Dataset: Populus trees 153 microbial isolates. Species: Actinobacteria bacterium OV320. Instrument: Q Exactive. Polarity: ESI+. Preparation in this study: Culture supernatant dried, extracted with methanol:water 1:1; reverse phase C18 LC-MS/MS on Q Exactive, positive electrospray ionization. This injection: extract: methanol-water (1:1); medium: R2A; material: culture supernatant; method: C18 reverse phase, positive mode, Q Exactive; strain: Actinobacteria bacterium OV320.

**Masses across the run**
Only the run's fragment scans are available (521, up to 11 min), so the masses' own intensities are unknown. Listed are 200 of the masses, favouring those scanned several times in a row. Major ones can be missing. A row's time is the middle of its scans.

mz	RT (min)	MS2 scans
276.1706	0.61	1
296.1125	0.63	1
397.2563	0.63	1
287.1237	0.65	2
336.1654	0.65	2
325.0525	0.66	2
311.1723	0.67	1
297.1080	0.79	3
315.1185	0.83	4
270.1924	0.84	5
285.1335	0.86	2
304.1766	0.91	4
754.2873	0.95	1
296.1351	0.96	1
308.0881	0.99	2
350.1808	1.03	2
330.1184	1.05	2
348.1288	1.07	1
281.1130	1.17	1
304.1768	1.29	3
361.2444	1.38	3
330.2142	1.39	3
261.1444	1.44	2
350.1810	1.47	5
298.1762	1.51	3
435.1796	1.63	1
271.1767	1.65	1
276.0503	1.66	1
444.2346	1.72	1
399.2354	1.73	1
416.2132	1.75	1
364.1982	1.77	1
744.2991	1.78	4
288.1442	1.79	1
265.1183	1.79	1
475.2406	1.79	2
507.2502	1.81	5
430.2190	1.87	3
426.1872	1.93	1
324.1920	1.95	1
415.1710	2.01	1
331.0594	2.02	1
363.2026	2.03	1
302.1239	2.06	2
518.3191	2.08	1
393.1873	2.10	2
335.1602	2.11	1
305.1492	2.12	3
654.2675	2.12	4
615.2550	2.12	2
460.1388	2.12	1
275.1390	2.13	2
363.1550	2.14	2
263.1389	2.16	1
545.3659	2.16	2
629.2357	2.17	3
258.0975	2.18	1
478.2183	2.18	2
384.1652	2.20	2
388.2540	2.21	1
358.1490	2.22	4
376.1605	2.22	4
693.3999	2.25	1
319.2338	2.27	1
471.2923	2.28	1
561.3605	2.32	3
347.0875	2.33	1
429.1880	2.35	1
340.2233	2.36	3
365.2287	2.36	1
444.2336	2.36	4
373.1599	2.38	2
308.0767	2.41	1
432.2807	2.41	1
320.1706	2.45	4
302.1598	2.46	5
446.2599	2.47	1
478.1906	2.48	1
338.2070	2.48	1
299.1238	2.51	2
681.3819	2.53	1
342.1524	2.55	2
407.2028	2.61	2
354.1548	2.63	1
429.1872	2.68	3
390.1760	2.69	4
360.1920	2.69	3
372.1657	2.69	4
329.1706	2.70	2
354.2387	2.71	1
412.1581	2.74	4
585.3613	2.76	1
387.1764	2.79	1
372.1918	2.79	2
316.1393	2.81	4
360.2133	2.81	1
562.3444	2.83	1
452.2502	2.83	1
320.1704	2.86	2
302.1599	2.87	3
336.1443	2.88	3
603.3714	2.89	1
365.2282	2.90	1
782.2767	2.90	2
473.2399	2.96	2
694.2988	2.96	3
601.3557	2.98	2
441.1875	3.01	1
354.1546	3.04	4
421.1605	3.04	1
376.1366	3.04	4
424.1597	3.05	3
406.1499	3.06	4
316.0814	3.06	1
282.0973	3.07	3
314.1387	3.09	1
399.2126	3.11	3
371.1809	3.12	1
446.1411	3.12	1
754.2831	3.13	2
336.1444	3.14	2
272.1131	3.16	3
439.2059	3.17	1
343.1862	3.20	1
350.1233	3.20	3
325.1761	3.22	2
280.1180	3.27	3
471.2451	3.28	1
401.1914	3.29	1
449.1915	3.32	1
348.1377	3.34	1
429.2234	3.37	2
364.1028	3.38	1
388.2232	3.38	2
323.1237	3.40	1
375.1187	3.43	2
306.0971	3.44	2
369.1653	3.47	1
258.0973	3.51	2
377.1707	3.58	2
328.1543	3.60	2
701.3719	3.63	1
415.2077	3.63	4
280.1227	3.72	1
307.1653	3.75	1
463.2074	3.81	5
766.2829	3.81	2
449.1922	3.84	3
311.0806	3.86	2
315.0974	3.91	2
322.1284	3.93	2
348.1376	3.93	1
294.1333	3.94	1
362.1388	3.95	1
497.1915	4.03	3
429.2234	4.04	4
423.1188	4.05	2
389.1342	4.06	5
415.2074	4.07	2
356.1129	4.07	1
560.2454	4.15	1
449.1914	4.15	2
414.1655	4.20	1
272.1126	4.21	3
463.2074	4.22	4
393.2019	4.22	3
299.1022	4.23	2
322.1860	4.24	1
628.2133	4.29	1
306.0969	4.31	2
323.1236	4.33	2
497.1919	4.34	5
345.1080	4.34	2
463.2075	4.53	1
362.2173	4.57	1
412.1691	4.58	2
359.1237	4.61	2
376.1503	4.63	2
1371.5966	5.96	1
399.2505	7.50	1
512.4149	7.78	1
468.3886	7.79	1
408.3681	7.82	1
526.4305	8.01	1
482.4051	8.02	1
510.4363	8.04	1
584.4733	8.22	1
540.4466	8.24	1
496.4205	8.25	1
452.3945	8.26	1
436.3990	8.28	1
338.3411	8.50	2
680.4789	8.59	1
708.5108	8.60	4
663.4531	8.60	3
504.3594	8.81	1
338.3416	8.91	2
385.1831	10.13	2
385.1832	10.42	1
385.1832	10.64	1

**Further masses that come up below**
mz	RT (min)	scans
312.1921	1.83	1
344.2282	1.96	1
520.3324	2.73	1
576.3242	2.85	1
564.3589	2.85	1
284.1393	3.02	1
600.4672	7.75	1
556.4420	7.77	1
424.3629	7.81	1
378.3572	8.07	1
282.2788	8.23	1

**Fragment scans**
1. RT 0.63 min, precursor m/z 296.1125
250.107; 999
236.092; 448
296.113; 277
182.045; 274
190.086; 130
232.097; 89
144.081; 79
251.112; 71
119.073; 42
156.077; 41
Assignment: [M+H]+ of C14H17NO6; best candidate, uncertain: 2-[[(1R)-1-carboxy-2-phenylethyl]amino]pentanedioic acid, O=C(O)CCC(NC(Cc1ccccc1)C(=O)O)C(=O)O.
Candidates for C14H17NO6 [M+H]+, with the chance of each: 0.55 2-[[(1R)-1-carboxy-2-phenylethyl]amino]pentanedioic acid, O=C(O)CCC(NC(Cc1ccccc1)C(=O)O)C(=O)O; 0.04 2-[(1-carboxy-3-phenylpropyl)amino]butanedioic acid, O=C(O)CC(NC(CCc1ccccc1)C(=O)O)C(=O)O; 0.41 none of these
Peak formulas, by exact mass: 144.081 C10H10N+; 182.045 C8H8NO4+; 190.086 C11H12NO2+; 232.097 C13H14NO3+ loss of CH2O2 + H2O; 236.092 C12H14NO4+ loss of C2H4O2; 250.107 C13H16NO4+ loss of CH2O2; 296.113 precursor

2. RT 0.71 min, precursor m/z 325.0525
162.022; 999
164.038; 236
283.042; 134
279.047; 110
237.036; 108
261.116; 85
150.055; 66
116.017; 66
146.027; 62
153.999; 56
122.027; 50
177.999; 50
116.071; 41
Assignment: C10H16N2O6S2, seen as [M+H]+. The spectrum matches N,N'-Diacetyl-L-cystine, CC(=O)NC(CSSCC(NC(C)=O)C(=O)O)C(=O)O (MSI level 2).
Peak formulas, by exact mass: 116.017 C4H6NOS+; 122.027 C3H8NO2S+; 146.027 C5H8NO2S+; 153.999 C3H8NO2S2+; 162.022 C5H8NO3S+; 164.038 C5H10NO3S+; 177.999 C5H8NO2S2+; 237.036 C7H13N2O3S2+ loss of C3H4O3; 279.047 C9H15N2O4S2+ loss of CH2O2; 283.042 C8H15N2O5S2+ loss of C2H2O

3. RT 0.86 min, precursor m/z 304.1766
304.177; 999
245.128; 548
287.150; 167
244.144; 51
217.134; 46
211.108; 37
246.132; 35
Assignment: Likely N=C(N)NCCCC1NC(=O)C(Cc2ccccc2)NC1=O or a close isomer (C15H21N5O2, [M+H]+). Likely class: Carboxylic acids and derivatives.
Peak formulas, by exact mass: 217.134 C13H17N2O+ loss of C2H5N3O; 244.144 C14H18N3O+ loss of CH4N2O; 245.128 C14H17N2O2+ loss of CH5N3; 287.150 C15H19N4O2+ loss of NH3; 304.177 precursor

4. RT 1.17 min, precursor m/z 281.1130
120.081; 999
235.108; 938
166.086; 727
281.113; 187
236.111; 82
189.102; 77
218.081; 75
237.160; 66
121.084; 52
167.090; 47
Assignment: [M+H]+ of C13H16N2O5. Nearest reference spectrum Asp-Phe, C(=O)(NC(Cc1ccccc1)C(=O)O)C(N)CC(=O)O; the fit is partial, so an isomer is as likely.
Peak formulas, by exact mass: 120.081 C8H10N+; 166.086 C9H12NO2+; 235.108 C12H15N2O3+ loss of CH2O2; 281.113 precursor

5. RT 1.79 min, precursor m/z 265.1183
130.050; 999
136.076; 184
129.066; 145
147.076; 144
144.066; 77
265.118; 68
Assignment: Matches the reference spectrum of Phenylacetylglutamine. Formula C13H16N2O4, ion [M+H]+, structure NC(=O)CCC(NC(=O)Cc1ccccc1)C(=O)O.
Peak formulas, by exact mass: 129.066 C5H9N2O2+; 130.050 C5H8NO3+; 136.076 C8H10NO+; 147.076 C5H11N2O3+; 265.118 precursor

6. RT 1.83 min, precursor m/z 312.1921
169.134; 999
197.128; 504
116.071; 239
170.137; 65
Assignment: Tentatively Pro-Val-Pro, CC(C)C(NC(=O)C1CCCN1)C(=O)N1CCCC1C(=O)O or a related isomer (C15H25N3O4, [M+H]+).
Candidates for C15H25N3O4 [M+H]+, with the chance of each: 0.30 Pro-Val-Pro, CC(C)C(NC(=O)C1CCCN1)C(=O)N1CCCC1C(=O)O; 0.11 Val-pro-pro, CC(C)C(N)C(=O)N1CCCC1C(=O)N1CCCC1C(=O)O; 0.59 none of these
Peak formulas, by exact mass: 116.071 C5H10NO2+; 169.134 C9H17N2O+; 197.128 C10H17N2O2+

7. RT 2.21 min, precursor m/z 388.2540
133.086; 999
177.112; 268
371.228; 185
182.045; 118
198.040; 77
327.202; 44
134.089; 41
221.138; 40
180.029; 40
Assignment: [M+NH4]+ of C16H34O9, probably Octaethylene glycol, OCCOCCOCCOCCOCCOCCOCCOCCO. Likely class: Organooxygen compounds.
Candidates for C16H34O9 [M+NH4]+, with the chance of each: 0.89 Octaethylene glycol, OCCOCCOCCOCCOCCOCCOCCOCCO; 0.11 none of these
Peak formulas, by exact mass: 133.086 C6H13O3+; 177.112 C8H17O4+; 327.202 C14H31O8+ loss of C2H7NO; 371.228 C16H35O9+ loss of NH3

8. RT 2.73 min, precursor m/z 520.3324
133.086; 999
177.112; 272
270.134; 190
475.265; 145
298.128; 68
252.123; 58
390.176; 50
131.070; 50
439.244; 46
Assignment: [M+NH4]+ of C22H46O12, probably undecaethylene glycol, OCCOCCOCCOCCOCCOCCOCCOCCOCCOCCOCCO.
Candidates for C22H46O12 [M+NH4]+, with the chance of each: 0.70 undecaethylene glycol, OCCOCCOCCOCCOCCOCCOCCOCCOCCOCCOCCO; 0.30 none of these
Peak formulas, by exact mass: 131.070 C6H11O3+; 133.086 C6H13O3+; 177.112 C8H17O4+; 252.123 C13H18NO4+; 270.134 C13H20NO5+

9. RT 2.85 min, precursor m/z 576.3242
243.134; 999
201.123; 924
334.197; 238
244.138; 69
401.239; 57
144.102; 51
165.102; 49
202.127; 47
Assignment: C25H45N5O10, seen as [M+H]+. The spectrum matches MFO-1, CC(=O)N(O)CCCCCNC(=O)CCC(=O)N(O)CCCCCNC(=O)CCC(=O)N(O)CCCCC(=O)O (MSI level 2). Stereochemistry is not determined.
Peak formulas, by exact mass: 144.102 C7H14NO2+; 165.102 C9H13N2O+; 201.123 C9H17N2O3+; 243.134 C11H19N2O4+; 334.197 C14H28N3O6+

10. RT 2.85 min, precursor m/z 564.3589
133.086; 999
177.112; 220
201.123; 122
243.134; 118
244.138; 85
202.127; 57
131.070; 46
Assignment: [M+NH4]+ of C24H50O13, probably dodecaethylene glycol, OCCOCCOCCOCCOCCOCCOCCOCCOCCOCCOCCOCCO.
Candidates for C24H50O13 [M+NH4]+, with the chance of each: 0.88 dodecaethylene glycol, OCCOCCOCCOCCOCCOCCOCCOCCOCCOCCOCCOCCO; 0.12 none of these
Peak formulas, by exact mass: 131.070 C6H11O3+; 133.086 C6H13O3+; 177.112 C8H17O4+

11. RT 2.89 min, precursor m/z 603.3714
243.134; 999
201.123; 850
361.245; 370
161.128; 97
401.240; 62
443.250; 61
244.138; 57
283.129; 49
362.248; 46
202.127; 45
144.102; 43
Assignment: Likely CC(=O)NCCCCCN(O)C(=O)CCC(=O)NCCCCCN(O)C(=O)CCC(=O)NCCCCCN(O)C(C)=O or a close isomer (C27H50N6O9, [M+H]+).
Candidates for C27H50N6O9 [M+H]+, with the chance of each: 0.19 CC(=O)NCCCCCN(O)C(=O)CCC(=O)NCCCCCN(O)C(=O)CCC(=O)NCCCCCN(O)C(C)=O; 0.81 none of these
Peak formulas, by exact mass: 144.102 C7H14NO2+; 161.128 C7H17N2O2+; 201.123 C9H17N2O3+; 243.134 C11H19N2O4+; 283.129 C13H19N2O5+; 361.245 C16H33N4O5+; 401.240 C18H33N4O6+; 443.250 C20H35N4O7+

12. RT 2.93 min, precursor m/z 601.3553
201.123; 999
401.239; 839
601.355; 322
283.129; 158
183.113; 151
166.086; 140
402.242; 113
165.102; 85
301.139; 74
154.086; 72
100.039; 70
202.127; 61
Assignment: [M+H]+, C27H48N6O9, O=C1CCC(=O)N(O)CCCCCNC(=O)CCC(=O)N(O)CCCCCNC(=O)CCC(=O)N(O)CCCCCN1, deferrioxamine E [level 2] No standard was run, so an isomer is possible.
Peak formulas, by exact mass: 100.039 C4H6NO2+; 154.086 C8H12NO2+; 165.102 C9H13N2O+; 166.086 C9H12NO2+; 183.113 C9H15N2O2+; 201.123 C9H17N2O3+; 283.129 C13H19N2O5+; 301.139 C13H21N2O6+; 401.239 C18H33N4O6+; 601.355 precursor

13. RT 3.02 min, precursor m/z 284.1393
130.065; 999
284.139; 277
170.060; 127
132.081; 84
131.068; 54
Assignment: [M+H]+, C16H17N3O2, O=C1NC(Cc2c[nH]c3ccccc23)C(=O)N2CCCC12, cyclo(L-Trp-L-Pro) [level 2].
Peak formulas, by exact mass: 130.065 C9H8N+ indolylmethyl (quinolinium); 132.081 C9H10N+; 170.060 C11H8NO+; 284.139 precursor

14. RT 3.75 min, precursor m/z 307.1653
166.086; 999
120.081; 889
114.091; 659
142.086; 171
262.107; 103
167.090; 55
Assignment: Tentatively Acetyl-valyl-phenylalanine, CC(=O)NC(C(=O)NC(Cc1ccccc1)C(=O)O)C(C)C or a related isomer (C16H22N2O4, [M+H]+).
Peak formulas, by exact mass: 114.091 C6H12NO+; 120.081 C8H10N+; 142.086 C7H12NO2+; 166.086 C9H12NO2+; 262.107 C14H16NO4+ loss of C2H7N

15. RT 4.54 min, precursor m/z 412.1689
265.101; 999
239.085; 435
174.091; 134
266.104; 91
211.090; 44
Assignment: Tentatively CSCC1NC(=C2CC=CC2=O)C(C(C)C2C(=O)N(C)c3ccccc32)NC1=O or a related isomer (C22H25N3O3S, [M+H]+).
Candidates for C22H25N3O3S [M+H]+, with the chance of each: 0.40 CSCC1NC(=C2CC=CC2=O)C(C(C)C2C(=O)N(C)c3ccccc32)NC1=O; 0.60 none of these
Peak formulas, by exact mass: 174.091 C11H12NO+; 211.090 C10H15N2OS+

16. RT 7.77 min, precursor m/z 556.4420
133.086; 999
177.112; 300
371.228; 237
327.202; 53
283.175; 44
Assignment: Tentatively Octaethylene glycol monododecyl ether, CCCCCCCCCCCCOCCOCCOCCOCCOCCOCCOCCOCCO or a related isomer (C28H58O9, [M+NH4]+).
Peak formulas, by exact mass: 133.086 C6H13O3+; 177.112 C8H17O4+; 283.175 C12H27O7+; 327.202 C14H31O8+; 371.228 C16H35O9+

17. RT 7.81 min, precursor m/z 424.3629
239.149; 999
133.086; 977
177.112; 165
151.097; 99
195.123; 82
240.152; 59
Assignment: Likely Laureth-5, CCCCCCCCCCCCOCCOCCOCCOCCOCCO or a close isomer (C22H46O6, [M+NH4]+). Likely class: Organooxygen compounds.
Candidates for C22H46O6 [M+NH4]+, with the chance of each: 0.44 Laureth-5, CCCCCCCCCCCCOCCOCCOCCOCCOCCO; 0.17 CCCCCCCCCCC(C)OCCOCCOCCOCCOCCO; 0.04 CCCCCCCCCC(CC)OCCOCCOCCOCCOCCO; 0.03 CCCCCCCC(CCCC)OCCOCCOCCOCCOCCO; 0.32 none of these
Peak formulas, by exact mass: 151.097 C6H15O4+; 195.123 C8H19O5+; 239.149 C10H23O6+

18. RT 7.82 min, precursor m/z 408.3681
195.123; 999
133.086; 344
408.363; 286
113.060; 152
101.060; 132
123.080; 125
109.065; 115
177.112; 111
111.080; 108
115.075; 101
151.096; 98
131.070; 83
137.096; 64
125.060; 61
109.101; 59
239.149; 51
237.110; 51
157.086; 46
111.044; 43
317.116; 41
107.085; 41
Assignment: Tentatively 2-[2-[2-(2-tetradecoxyethoxy)ethoxy]ethoxy]ethanol, CCCCCCCCCCCCCCOCCOCCOCCOCCO or a related isomer (C22H46O5, [M+NH4]+).
Peak formulas, by exact mass: 101.060 C5H9O2+; 107.085 C8H11+; 109.065 C7H9O+; 109.101 C8H13+; 111.044 C6H7O2+; 111.080 C7H11O+; 113.060 C6H9O2+; 115.075 C6H11O2+; 123.080 C8H11O+; 125.060 C7H9O2+; 131.070 C6H11O3+; 137.096 C9H13O+; 151.096 C6H15O4+; 157.086 C8H13O3+; 195.123 C8H19O5+

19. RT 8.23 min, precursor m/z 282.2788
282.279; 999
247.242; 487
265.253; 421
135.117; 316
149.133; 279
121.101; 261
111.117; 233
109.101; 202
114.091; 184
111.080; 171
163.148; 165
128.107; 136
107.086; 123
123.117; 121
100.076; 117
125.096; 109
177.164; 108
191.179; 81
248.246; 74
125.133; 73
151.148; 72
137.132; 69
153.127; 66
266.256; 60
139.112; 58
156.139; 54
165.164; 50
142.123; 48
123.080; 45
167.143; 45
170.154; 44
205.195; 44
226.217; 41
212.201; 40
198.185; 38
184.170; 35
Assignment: A weak lead: FA 18:1 amide, C18H35NO, [M+H]+.
Peak formulas, by exact mass: 100.076 C5H10NO+; 107.086 C8H11+; 109.101 C8H13+; 111.080 C7H11O+; 111.117 C8H15+; 114.091 C6H12NO+; 121.101 C9H13+; 123.080 C8H11O+; 123.117 C9H15+; 125.096 C8H13O+; 125.133 C9H17+; 128.107 C7H14NO+; 135.117 C10H15+; 137.132 C10H17+; 139.112 C9H15O+; 142.123 C8H16NO+; 149.133 C11H17+; 151.148 C11H19+; 153.127 C10H17O+; 156.139 C9H18NO+; 165.164 C12H21+; 167.143 C11H19O+; 170.154 C10H20NO+; 184.170 C11H22NO+ loss of C7H14; 198.185 C12H24NO+ loss of C6H12; 205.195 C15H25+; 212.201 C13H26NO+ loss of C5H10; 226.217 C14H28NO+ loss of C4H8; 247.242 C18H31+ loss of H2O + NH3; 265.253 C18H33O+ loss of NH3; 282.279 precursor

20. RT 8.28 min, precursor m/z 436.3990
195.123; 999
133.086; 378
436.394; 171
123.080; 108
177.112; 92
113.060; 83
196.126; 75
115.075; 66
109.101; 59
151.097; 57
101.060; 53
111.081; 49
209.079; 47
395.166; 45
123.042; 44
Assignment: Tentatively 2-[2-[2-(2-hexadecoxyethoxy)ethoxy]ethoxy]ethanol, CCCCCCCCCCCCCCCCOCCOCCOCCOCCO or a related isomer (C24H50O5, [M+NH4]+).
Peak formulas, by exact mass: 101.060 C5H9O2+; 109.101 C8H13+; 111.081 C7H11O+; 113.060 C6H9O2+; 115.075 C6H11O2+; 123.080 C8H11O+; 151.097 C6H15O4+; 195.123 C8H19O5+

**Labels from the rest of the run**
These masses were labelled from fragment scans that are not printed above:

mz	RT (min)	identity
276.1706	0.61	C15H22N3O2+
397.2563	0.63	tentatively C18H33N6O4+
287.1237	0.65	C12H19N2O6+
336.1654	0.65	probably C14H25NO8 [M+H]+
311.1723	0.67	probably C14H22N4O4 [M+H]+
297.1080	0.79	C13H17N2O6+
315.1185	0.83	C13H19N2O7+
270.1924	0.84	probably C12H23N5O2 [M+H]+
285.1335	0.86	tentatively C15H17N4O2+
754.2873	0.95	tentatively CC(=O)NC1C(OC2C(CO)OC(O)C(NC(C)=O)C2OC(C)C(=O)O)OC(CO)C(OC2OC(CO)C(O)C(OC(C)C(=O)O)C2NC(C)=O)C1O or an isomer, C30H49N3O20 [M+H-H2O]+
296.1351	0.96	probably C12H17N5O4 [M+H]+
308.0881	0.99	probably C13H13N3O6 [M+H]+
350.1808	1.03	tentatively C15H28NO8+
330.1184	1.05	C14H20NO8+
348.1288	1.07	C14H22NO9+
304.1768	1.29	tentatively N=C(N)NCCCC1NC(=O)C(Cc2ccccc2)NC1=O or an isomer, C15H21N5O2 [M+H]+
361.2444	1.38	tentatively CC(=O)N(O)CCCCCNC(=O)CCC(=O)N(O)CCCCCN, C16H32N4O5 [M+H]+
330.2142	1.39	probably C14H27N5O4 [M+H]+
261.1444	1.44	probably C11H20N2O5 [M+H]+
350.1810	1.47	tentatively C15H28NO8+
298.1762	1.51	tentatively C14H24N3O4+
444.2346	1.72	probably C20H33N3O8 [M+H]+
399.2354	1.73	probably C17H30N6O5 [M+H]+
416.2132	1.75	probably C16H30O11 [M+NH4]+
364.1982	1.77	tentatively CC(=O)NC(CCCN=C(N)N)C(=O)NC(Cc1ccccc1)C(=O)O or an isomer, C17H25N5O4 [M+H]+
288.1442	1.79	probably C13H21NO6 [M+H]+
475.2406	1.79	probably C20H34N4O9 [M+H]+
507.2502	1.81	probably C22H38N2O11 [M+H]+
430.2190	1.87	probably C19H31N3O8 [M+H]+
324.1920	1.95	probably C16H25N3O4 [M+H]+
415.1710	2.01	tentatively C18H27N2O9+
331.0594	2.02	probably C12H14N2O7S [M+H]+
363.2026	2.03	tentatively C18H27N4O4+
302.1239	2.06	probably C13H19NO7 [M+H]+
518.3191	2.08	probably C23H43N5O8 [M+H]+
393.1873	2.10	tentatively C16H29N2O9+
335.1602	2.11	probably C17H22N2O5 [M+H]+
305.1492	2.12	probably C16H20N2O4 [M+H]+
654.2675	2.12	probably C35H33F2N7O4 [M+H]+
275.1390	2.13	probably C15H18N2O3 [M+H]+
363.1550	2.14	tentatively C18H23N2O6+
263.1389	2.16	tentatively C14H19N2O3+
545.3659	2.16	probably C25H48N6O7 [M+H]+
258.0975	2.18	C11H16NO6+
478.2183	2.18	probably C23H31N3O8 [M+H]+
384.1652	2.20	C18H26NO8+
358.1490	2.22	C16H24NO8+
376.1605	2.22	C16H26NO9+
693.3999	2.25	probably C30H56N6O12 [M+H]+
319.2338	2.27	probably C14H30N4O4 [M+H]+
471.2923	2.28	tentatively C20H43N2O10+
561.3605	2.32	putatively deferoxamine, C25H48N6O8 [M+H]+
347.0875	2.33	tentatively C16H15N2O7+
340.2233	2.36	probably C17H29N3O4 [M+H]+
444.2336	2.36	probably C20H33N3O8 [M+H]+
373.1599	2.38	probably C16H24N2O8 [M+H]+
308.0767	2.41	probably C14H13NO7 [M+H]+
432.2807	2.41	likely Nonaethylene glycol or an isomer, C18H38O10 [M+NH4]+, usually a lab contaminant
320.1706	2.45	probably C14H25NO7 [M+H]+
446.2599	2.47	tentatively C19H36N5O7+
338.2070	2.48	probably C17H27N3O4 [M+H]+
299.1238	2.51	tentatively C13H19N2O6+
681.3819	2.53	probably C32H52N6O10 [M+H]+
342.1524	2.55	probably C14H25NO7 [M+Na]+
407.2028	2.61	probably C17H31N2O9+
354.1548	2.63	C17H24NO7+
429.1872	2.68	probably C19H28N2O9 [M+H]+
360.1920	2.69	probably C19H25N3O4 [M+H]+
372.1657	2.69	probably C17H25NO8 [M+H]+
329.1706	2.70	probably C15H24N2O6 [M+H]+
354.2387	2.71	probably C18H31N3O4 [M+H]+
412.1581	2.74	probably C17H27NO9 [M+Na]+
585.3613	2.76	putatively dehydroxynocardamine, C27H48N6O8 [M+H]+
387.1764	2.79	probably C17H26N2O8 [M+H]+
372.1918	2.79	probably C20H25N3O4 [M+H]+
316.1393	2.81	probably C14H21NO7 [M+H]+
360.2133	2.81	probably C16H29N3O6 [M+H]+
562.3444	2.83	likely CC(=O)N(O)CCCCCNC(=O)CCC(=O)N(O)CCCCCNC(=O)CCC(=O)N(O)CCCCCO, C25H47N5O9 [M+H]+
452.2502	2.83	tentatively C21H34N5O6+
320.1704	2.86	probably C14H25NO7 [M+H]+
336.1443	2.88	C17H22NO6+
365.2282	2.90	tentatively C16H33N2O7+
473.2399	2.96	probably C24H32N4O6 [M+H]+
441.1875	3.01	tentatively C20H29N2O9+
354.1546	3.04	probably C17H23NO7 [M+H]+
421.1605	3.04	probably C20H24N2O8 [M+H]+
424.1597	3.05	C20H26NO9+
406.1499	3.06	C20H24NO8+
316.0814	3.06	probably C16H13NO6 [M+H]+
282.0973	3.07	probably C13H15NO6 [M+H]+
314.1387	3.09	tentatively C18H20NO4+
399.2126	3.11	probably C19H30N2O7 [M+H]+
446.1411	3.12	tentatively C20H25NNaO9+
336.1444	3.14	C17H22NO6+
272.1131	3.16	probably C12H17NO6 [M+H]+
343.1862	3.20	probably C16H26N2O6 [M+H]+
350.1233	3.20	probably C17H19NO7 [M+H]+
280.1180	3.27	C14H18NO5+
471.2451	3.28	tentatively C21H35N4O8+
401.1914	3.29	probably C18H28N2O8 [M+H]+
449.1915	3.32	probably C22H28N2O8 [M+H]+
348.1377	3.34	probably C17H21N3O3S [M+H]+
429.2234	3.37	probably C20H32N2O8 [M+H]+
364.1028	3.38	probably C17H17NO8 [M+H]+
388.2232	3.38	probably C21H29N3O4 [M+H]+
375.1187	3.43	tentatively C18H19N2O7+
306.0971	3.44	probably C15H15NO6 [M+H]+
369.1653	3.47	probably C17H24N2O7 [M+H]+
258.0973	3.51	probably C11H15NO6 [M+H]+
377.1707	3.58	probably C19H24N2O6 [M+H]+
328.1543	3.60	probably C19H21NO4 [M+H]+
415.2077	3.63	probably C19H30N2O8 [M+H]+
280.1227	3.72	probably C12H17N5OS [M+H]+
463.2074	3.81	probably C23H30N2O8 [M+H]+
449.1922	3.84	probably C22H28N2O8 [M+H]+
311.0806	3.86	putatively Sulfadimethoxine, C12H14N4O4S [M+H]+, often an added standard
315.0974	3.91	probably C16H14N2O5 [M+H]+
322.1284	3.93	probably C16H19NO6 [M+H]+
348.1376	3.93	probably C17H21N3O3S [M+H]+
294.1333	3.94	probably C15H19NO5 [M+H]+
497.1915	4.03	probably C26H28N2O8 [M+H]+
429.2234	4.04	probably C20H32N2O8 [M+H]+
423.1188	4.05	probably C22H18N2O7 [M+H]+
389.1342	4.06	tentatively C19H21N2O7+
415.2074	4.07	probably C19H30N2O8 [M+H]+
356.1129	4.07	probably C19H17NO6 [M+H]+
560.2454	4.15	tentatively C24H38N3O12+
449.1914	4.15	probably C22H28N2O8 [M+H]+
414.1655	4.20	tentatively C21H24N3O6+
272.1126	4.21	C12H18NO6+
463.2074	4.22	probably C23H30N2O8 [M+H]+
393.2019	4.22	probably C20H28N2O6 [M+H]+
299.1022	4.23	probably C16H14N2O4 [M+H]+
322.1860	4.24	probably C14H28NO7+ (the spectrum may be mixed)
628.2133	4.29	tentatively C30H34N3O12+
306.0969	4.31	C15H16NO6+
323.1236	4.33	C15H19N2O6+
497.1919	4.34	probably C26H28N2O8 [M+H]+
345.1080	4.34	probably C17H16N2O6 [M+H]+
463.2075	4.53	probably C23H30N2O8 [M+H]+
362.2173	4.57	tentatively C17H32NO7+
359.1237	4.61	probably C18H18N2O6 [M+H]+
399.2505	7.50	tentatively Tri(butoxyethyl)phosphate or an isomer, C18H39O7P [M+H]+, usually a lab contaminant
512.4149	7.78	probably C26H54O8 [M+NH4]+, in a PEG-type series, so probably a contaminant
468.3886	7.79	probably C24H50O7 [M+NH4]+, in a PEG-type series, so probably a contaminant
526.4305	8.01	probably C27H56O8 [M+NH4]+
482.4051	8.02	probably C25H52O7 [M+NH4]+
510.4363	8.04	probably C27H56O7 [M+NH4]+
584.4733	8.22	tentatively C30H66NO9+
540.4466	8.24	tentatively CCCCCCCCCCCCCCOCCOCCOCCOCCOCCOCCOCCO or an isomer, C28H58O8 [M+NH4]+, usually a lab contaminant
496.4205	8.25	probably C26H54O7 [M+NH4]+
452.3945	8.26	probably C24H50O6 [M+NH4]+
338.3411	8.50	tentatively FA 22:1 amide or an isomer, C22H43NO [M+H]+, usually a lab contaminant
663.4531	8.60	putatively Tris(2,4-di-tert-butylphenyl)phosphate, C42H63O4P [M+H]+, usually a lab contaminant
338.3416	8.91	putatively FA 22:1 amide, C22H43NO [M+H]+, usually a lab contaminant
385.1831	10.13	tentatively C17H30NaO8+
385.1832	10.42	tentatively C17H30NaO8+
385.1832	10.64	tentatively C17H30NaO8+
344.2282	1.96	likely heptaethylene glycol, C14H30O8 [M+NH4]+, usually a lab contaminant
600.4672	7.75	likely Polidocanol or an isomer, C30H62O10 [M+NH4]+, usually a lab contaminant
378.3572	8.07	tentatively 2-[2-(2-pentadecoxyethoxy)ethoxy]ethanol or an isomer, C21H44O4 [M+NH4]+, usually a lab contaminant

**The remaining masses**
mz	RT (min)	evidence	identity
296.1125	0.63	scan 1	tentatively 2-[[(1R)-1-carboxy-2-phenylethyl]amino]pentanedioic acid, C14H17NO6 [M+H]+
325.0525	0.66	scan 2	putatively N,N'-Diacetyl-L-cystine, C10H16N2O6S2 [M+H]+
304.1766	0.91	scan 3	likely N=C(N)NCCCC1NC(=O)C(Cc2ccccc2)NC1=O or an isomer, C15H21N5O2 [M+H]+
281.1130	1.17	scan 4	tentatively Asp-Phe or an isomer, C13H16N2O5 [M+H]+
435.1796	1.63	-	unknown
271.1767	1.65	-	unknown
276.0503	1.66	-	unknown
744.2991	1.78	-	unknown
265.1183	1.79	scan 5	putatively Phenylacetylglutamine, C13H16N2O4 [M+H]+
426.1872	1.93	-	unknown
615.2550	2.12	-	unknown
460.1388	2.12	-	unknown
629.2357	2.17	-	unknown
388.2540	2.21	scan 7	likely Octaethylene glycol, C16H34O9 [M+NH4]+, usually a lab contaminant
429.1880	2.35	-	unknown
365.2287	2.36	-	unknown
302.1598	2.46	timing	probably [M+H-H2O]+ of the molecule that gives 320.1706 (C14H25NO7)
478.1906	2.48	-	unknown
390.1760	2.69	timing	probably [M+H]+ of the molecule that gives 412.1581 (C17H27NO9)
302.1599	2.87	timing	probably [M+H-H2O]+ of the molecule that gives 320.1704 (C14H25NO7)
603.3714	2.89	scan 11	likely CC(=O)NCCCCCN(O)C(=O)CCC(=O)NCCCCCN(O)C(=O)CCC(=O)NCCCCCN(O)C(C)=O or an isomer, C27H50N6O9 [M+H]+
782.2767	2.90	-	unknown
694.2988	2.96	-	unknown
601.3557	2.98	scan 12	putatively deferrioxamine E, C27H48N6O9 [M+H]+
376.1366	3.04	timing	probably [M+Na]+ of the molecule that gives 354.1546 (C17H23NO7)
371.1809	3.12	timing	probably [M+NH4]+ of the molecule that gives 354.1546 (C17H23NO7)
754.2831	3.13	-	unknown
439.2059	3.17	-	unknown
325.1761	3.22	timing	probably [M+H-H2O]+ of the molecule that gives 343.1862 (C16H26N2O6)
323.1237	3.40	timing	probably [M+NH4]+ of the molecule that gives 306.0971 (C15H15NO6)
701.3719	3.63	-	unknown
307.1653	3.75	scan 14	tentatively Acetyl-valyl-phenylalanine or an isomer, C16H22N2O4 [M+H]+
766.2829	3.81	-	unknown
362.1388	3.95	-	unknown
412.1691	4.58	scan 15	tentatively CSCC1NC(=C2CC=CC2=O)C(C(C)C2C(=O)N(C)c3ccccc32)NC1=O or an isomer, C22H25N3O3S [M+H]+
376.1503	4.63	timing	probably [M+NH4]+ of the molecule that gives 359.1237 (C18H18N2O6)
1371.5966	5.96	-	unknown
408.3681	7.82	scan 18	tentatively 2-[2-[2-(2-tetradecoxyethoxy)ethoxy]ethoxy]ethanol or an isomer, C22H46O5 [M+NH4]+, usually a lab contaminant
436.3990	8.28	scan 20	tentatively 2-[2-[2-(2-hexadecoxyethoxy)ethoxy]ethoxy]ethanol or an isomer, C24H50O5 [M+NH4]+, usually a lab contaminant
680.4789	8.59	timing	probably [M+NH4]+ of the molecule that gives 663.4531 (putatively Tris(2,4-di-tert-butylphenyl)phosphate), usually a lab contaminant
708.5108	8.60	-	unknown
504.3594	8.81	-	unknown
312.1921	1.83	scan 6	tentatively Pro-Val-Pro or an isomer, C15H25N3O4 [M+H]+
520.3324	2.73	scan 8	likely undecaethylene glycol, C22H46O12 [M+NH4]+, usually a lab contaminant
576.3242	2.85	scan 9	putatively MFO-1, C25H45N5O10 [M+H]+
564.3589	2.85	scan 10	likely dodecaethylene glycol, C24H50O13 [M+NH4]+, usually a lab contaminant
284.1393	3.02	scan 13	putatively cyclo(L-Trp-L-Pro), C16H17N3O2 [M+H]+
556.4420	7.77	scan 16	tentatively Octaethylene glycol monododecyl ether or an isomer, C28H58O9 [M+NH4]+, usually a lab contaminant
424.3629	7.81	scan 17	likely Laureth-5 or an isomer, C22H46O6 [M+NH4]+, usually a lab contaminant
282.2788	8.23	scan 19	tentatively FA 18:1 amide, C18H35NO [M+H]+, usually a lab contaminant

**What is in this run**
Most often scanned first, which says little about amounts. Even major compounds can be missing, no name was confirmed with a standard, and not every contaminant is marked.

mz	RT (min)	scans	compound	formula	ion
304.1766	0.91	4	likely N=C(N)NCCCC1NC(=O)C(Cc2ccccc2)NC1=O or an isomer	C15H21N5O2	[M+H]+
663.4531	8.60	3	putatively Tris(2,4-di-tert-butylphenyl)phosphate, usually a lab contaminant	C42H63O4P	[M+H]+
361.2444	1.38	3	tentatively CC(=O)N(O)CCCCCNC(=O)CCC(=O)N(O)CCCCCN	C16H32N4O5	[M+H]+
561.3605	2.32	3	putatively deferoxamine	C25H48N6O8	[M+H]+
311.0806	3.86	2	putatively Sulfadimethoxine, often an added standard	C12H14N4O4S	[M+H]+
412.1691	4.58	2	tentatively CSCC1NC(=C2CC=CC2=O)C(C(C)C2C(=O)N(C)c3ccccc32)NC1=O or an isomer	C22H25N3O3S	[M+H]+
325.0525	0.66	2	putatively N,N'-Diacetyl-L-cystine	C10H16N2O6S2	[M+H]+
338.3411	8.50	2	tentatively FA 22:1 amide or an isomer, usually a lab contaminant	C22H43NO	[M+H]+
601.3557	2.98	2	putatively deferrioxamine E	C27H48N6O9	[M+H]+
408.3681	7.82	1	tentatively 2-[2-[2-(2-tetradecoxyethoxy)ethoxy]ethoxy]ethanol or an isomer, usually a lab contaminant	C22H46O5	[M+NH4]+
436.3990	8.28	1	tentatively 2-[2-[2-(2-hexadecoxyethoxy)ethoxy]ethoxy]ethanol or an isomer, usually a lab contaminant	C24H50O5	[M+NH4]+
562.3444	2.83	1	likely CC(=O)N(O)CCCCCNC(=O)CCC(=O)N(O)CCCCCNC(=O)CCC(=O)N(O)CCCCCO	C25H47N5O9	[M+H]+
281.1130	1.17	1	tentatively Asp-Phe or an isomer	C13H16N2O5	[M+H]+
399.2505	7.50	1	tentatively Tri(butoxyethyl)phosphate or an isomer, usually a lab contaminant	C18H39O7P	[M+H]+
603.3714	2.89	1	likely CC(=O)NCCCCCN(O)C(=O)CCC(=O)NCCCCCN(O)C(=O)CCC(=O)NCCCCCN(O)C(C)=O or an isomer	C27H50N6O9	[M+H]+
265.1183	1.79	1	putatively Phenylacetylglutamine	C13H16N2O4	[M+H]+
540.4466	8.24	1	tentatively CCCCCCCCCCCCCCOCCOCCOCCOCCOCCOCCOCCO or an isomer, usually a lab contaminant	C28H58O8	[M+NH4]+
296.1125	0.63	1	tentatively 2-[[(1R)-1-carboxy-2-phenylethyl]amino]pentanedioic acid	C14H17NO6	[M+H]+
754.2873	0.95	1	tentatively CC(=O)NC1C(OC2C(CO)OC(O)C(NC(C)=O)C2OC(C)C(=O)O)OC(CO)C(OC2OC(CO)C(O)C(OC(C)C(=O)O)C2NC(C)=O)C1O or an isomer	C30H49N3O20	[M+H-H2O]+
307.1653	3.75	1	tentatively Acetyl-valyl-phenylalanine or an isomer	C16H22N2O4	[M+H]+
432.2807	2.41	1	likely Nonaethylene glycol or an isomer, usually a lab contaminant	C18H38O10	[M+NH4]+
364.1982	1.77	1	tentatively CC(=O)NC(CCCN=C(N)N)C(=O)NC(Cc1ccccc1)C(=O)O or an isomer	C17H25N5O4	[M+H]+
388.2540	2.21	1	likely Octaethylene glycol, usually a lab contaminant	C16H34O9	[M+NH4]+
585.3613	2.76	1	putatively dehydroxynocardamine	C27H48N6O8	[M+H]+
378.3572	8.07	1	tentatively 2-[2-(2-pentadecoxyethoxy)ethoxy]ethanol or an isomer, usually a lab contaminant	C21H44O4	[M+NH4]+
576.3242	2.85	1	putatively MFO-1	C25H45N5O10	[M+H]+
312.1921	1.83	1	tentatively Pro-Val-Pro or an isomer	C15H25N3O4	[M+H]+
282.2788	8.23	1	tentatively FA 18:1 amide, usually a lab contaminant	C18H35NO	[M+H]+
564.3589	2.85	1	likely dodecaethylene glycol, usually a lab contaminant	C24H50O13	[M+NH4]+
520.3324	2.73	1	likely undecaethylene glycol, usually a lab contaminant	C22H46O12	[M+NH4]+
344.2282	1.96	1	likely heptaethylene glycol, usually a lab contaminant	C14H30O8	[M+NH4]+
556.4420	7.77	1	tentatively Octaethylene glycol monododecyl ether or an isomer, usually a lab contaminant	C28H58O9	[M+NH4]+
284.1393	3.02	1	putatively cyclo(L-Trp-L-Pro)	C16H17N3O2	[M+H]+
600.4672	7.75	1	likely Polidocanol or an isomer, usually a lab contaminant	C30H62O10	[M+NH4]+
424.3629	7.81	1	likely Laureth-5 or an isomer, usually a lab contaminant	C22H46O6	[M+NH4]+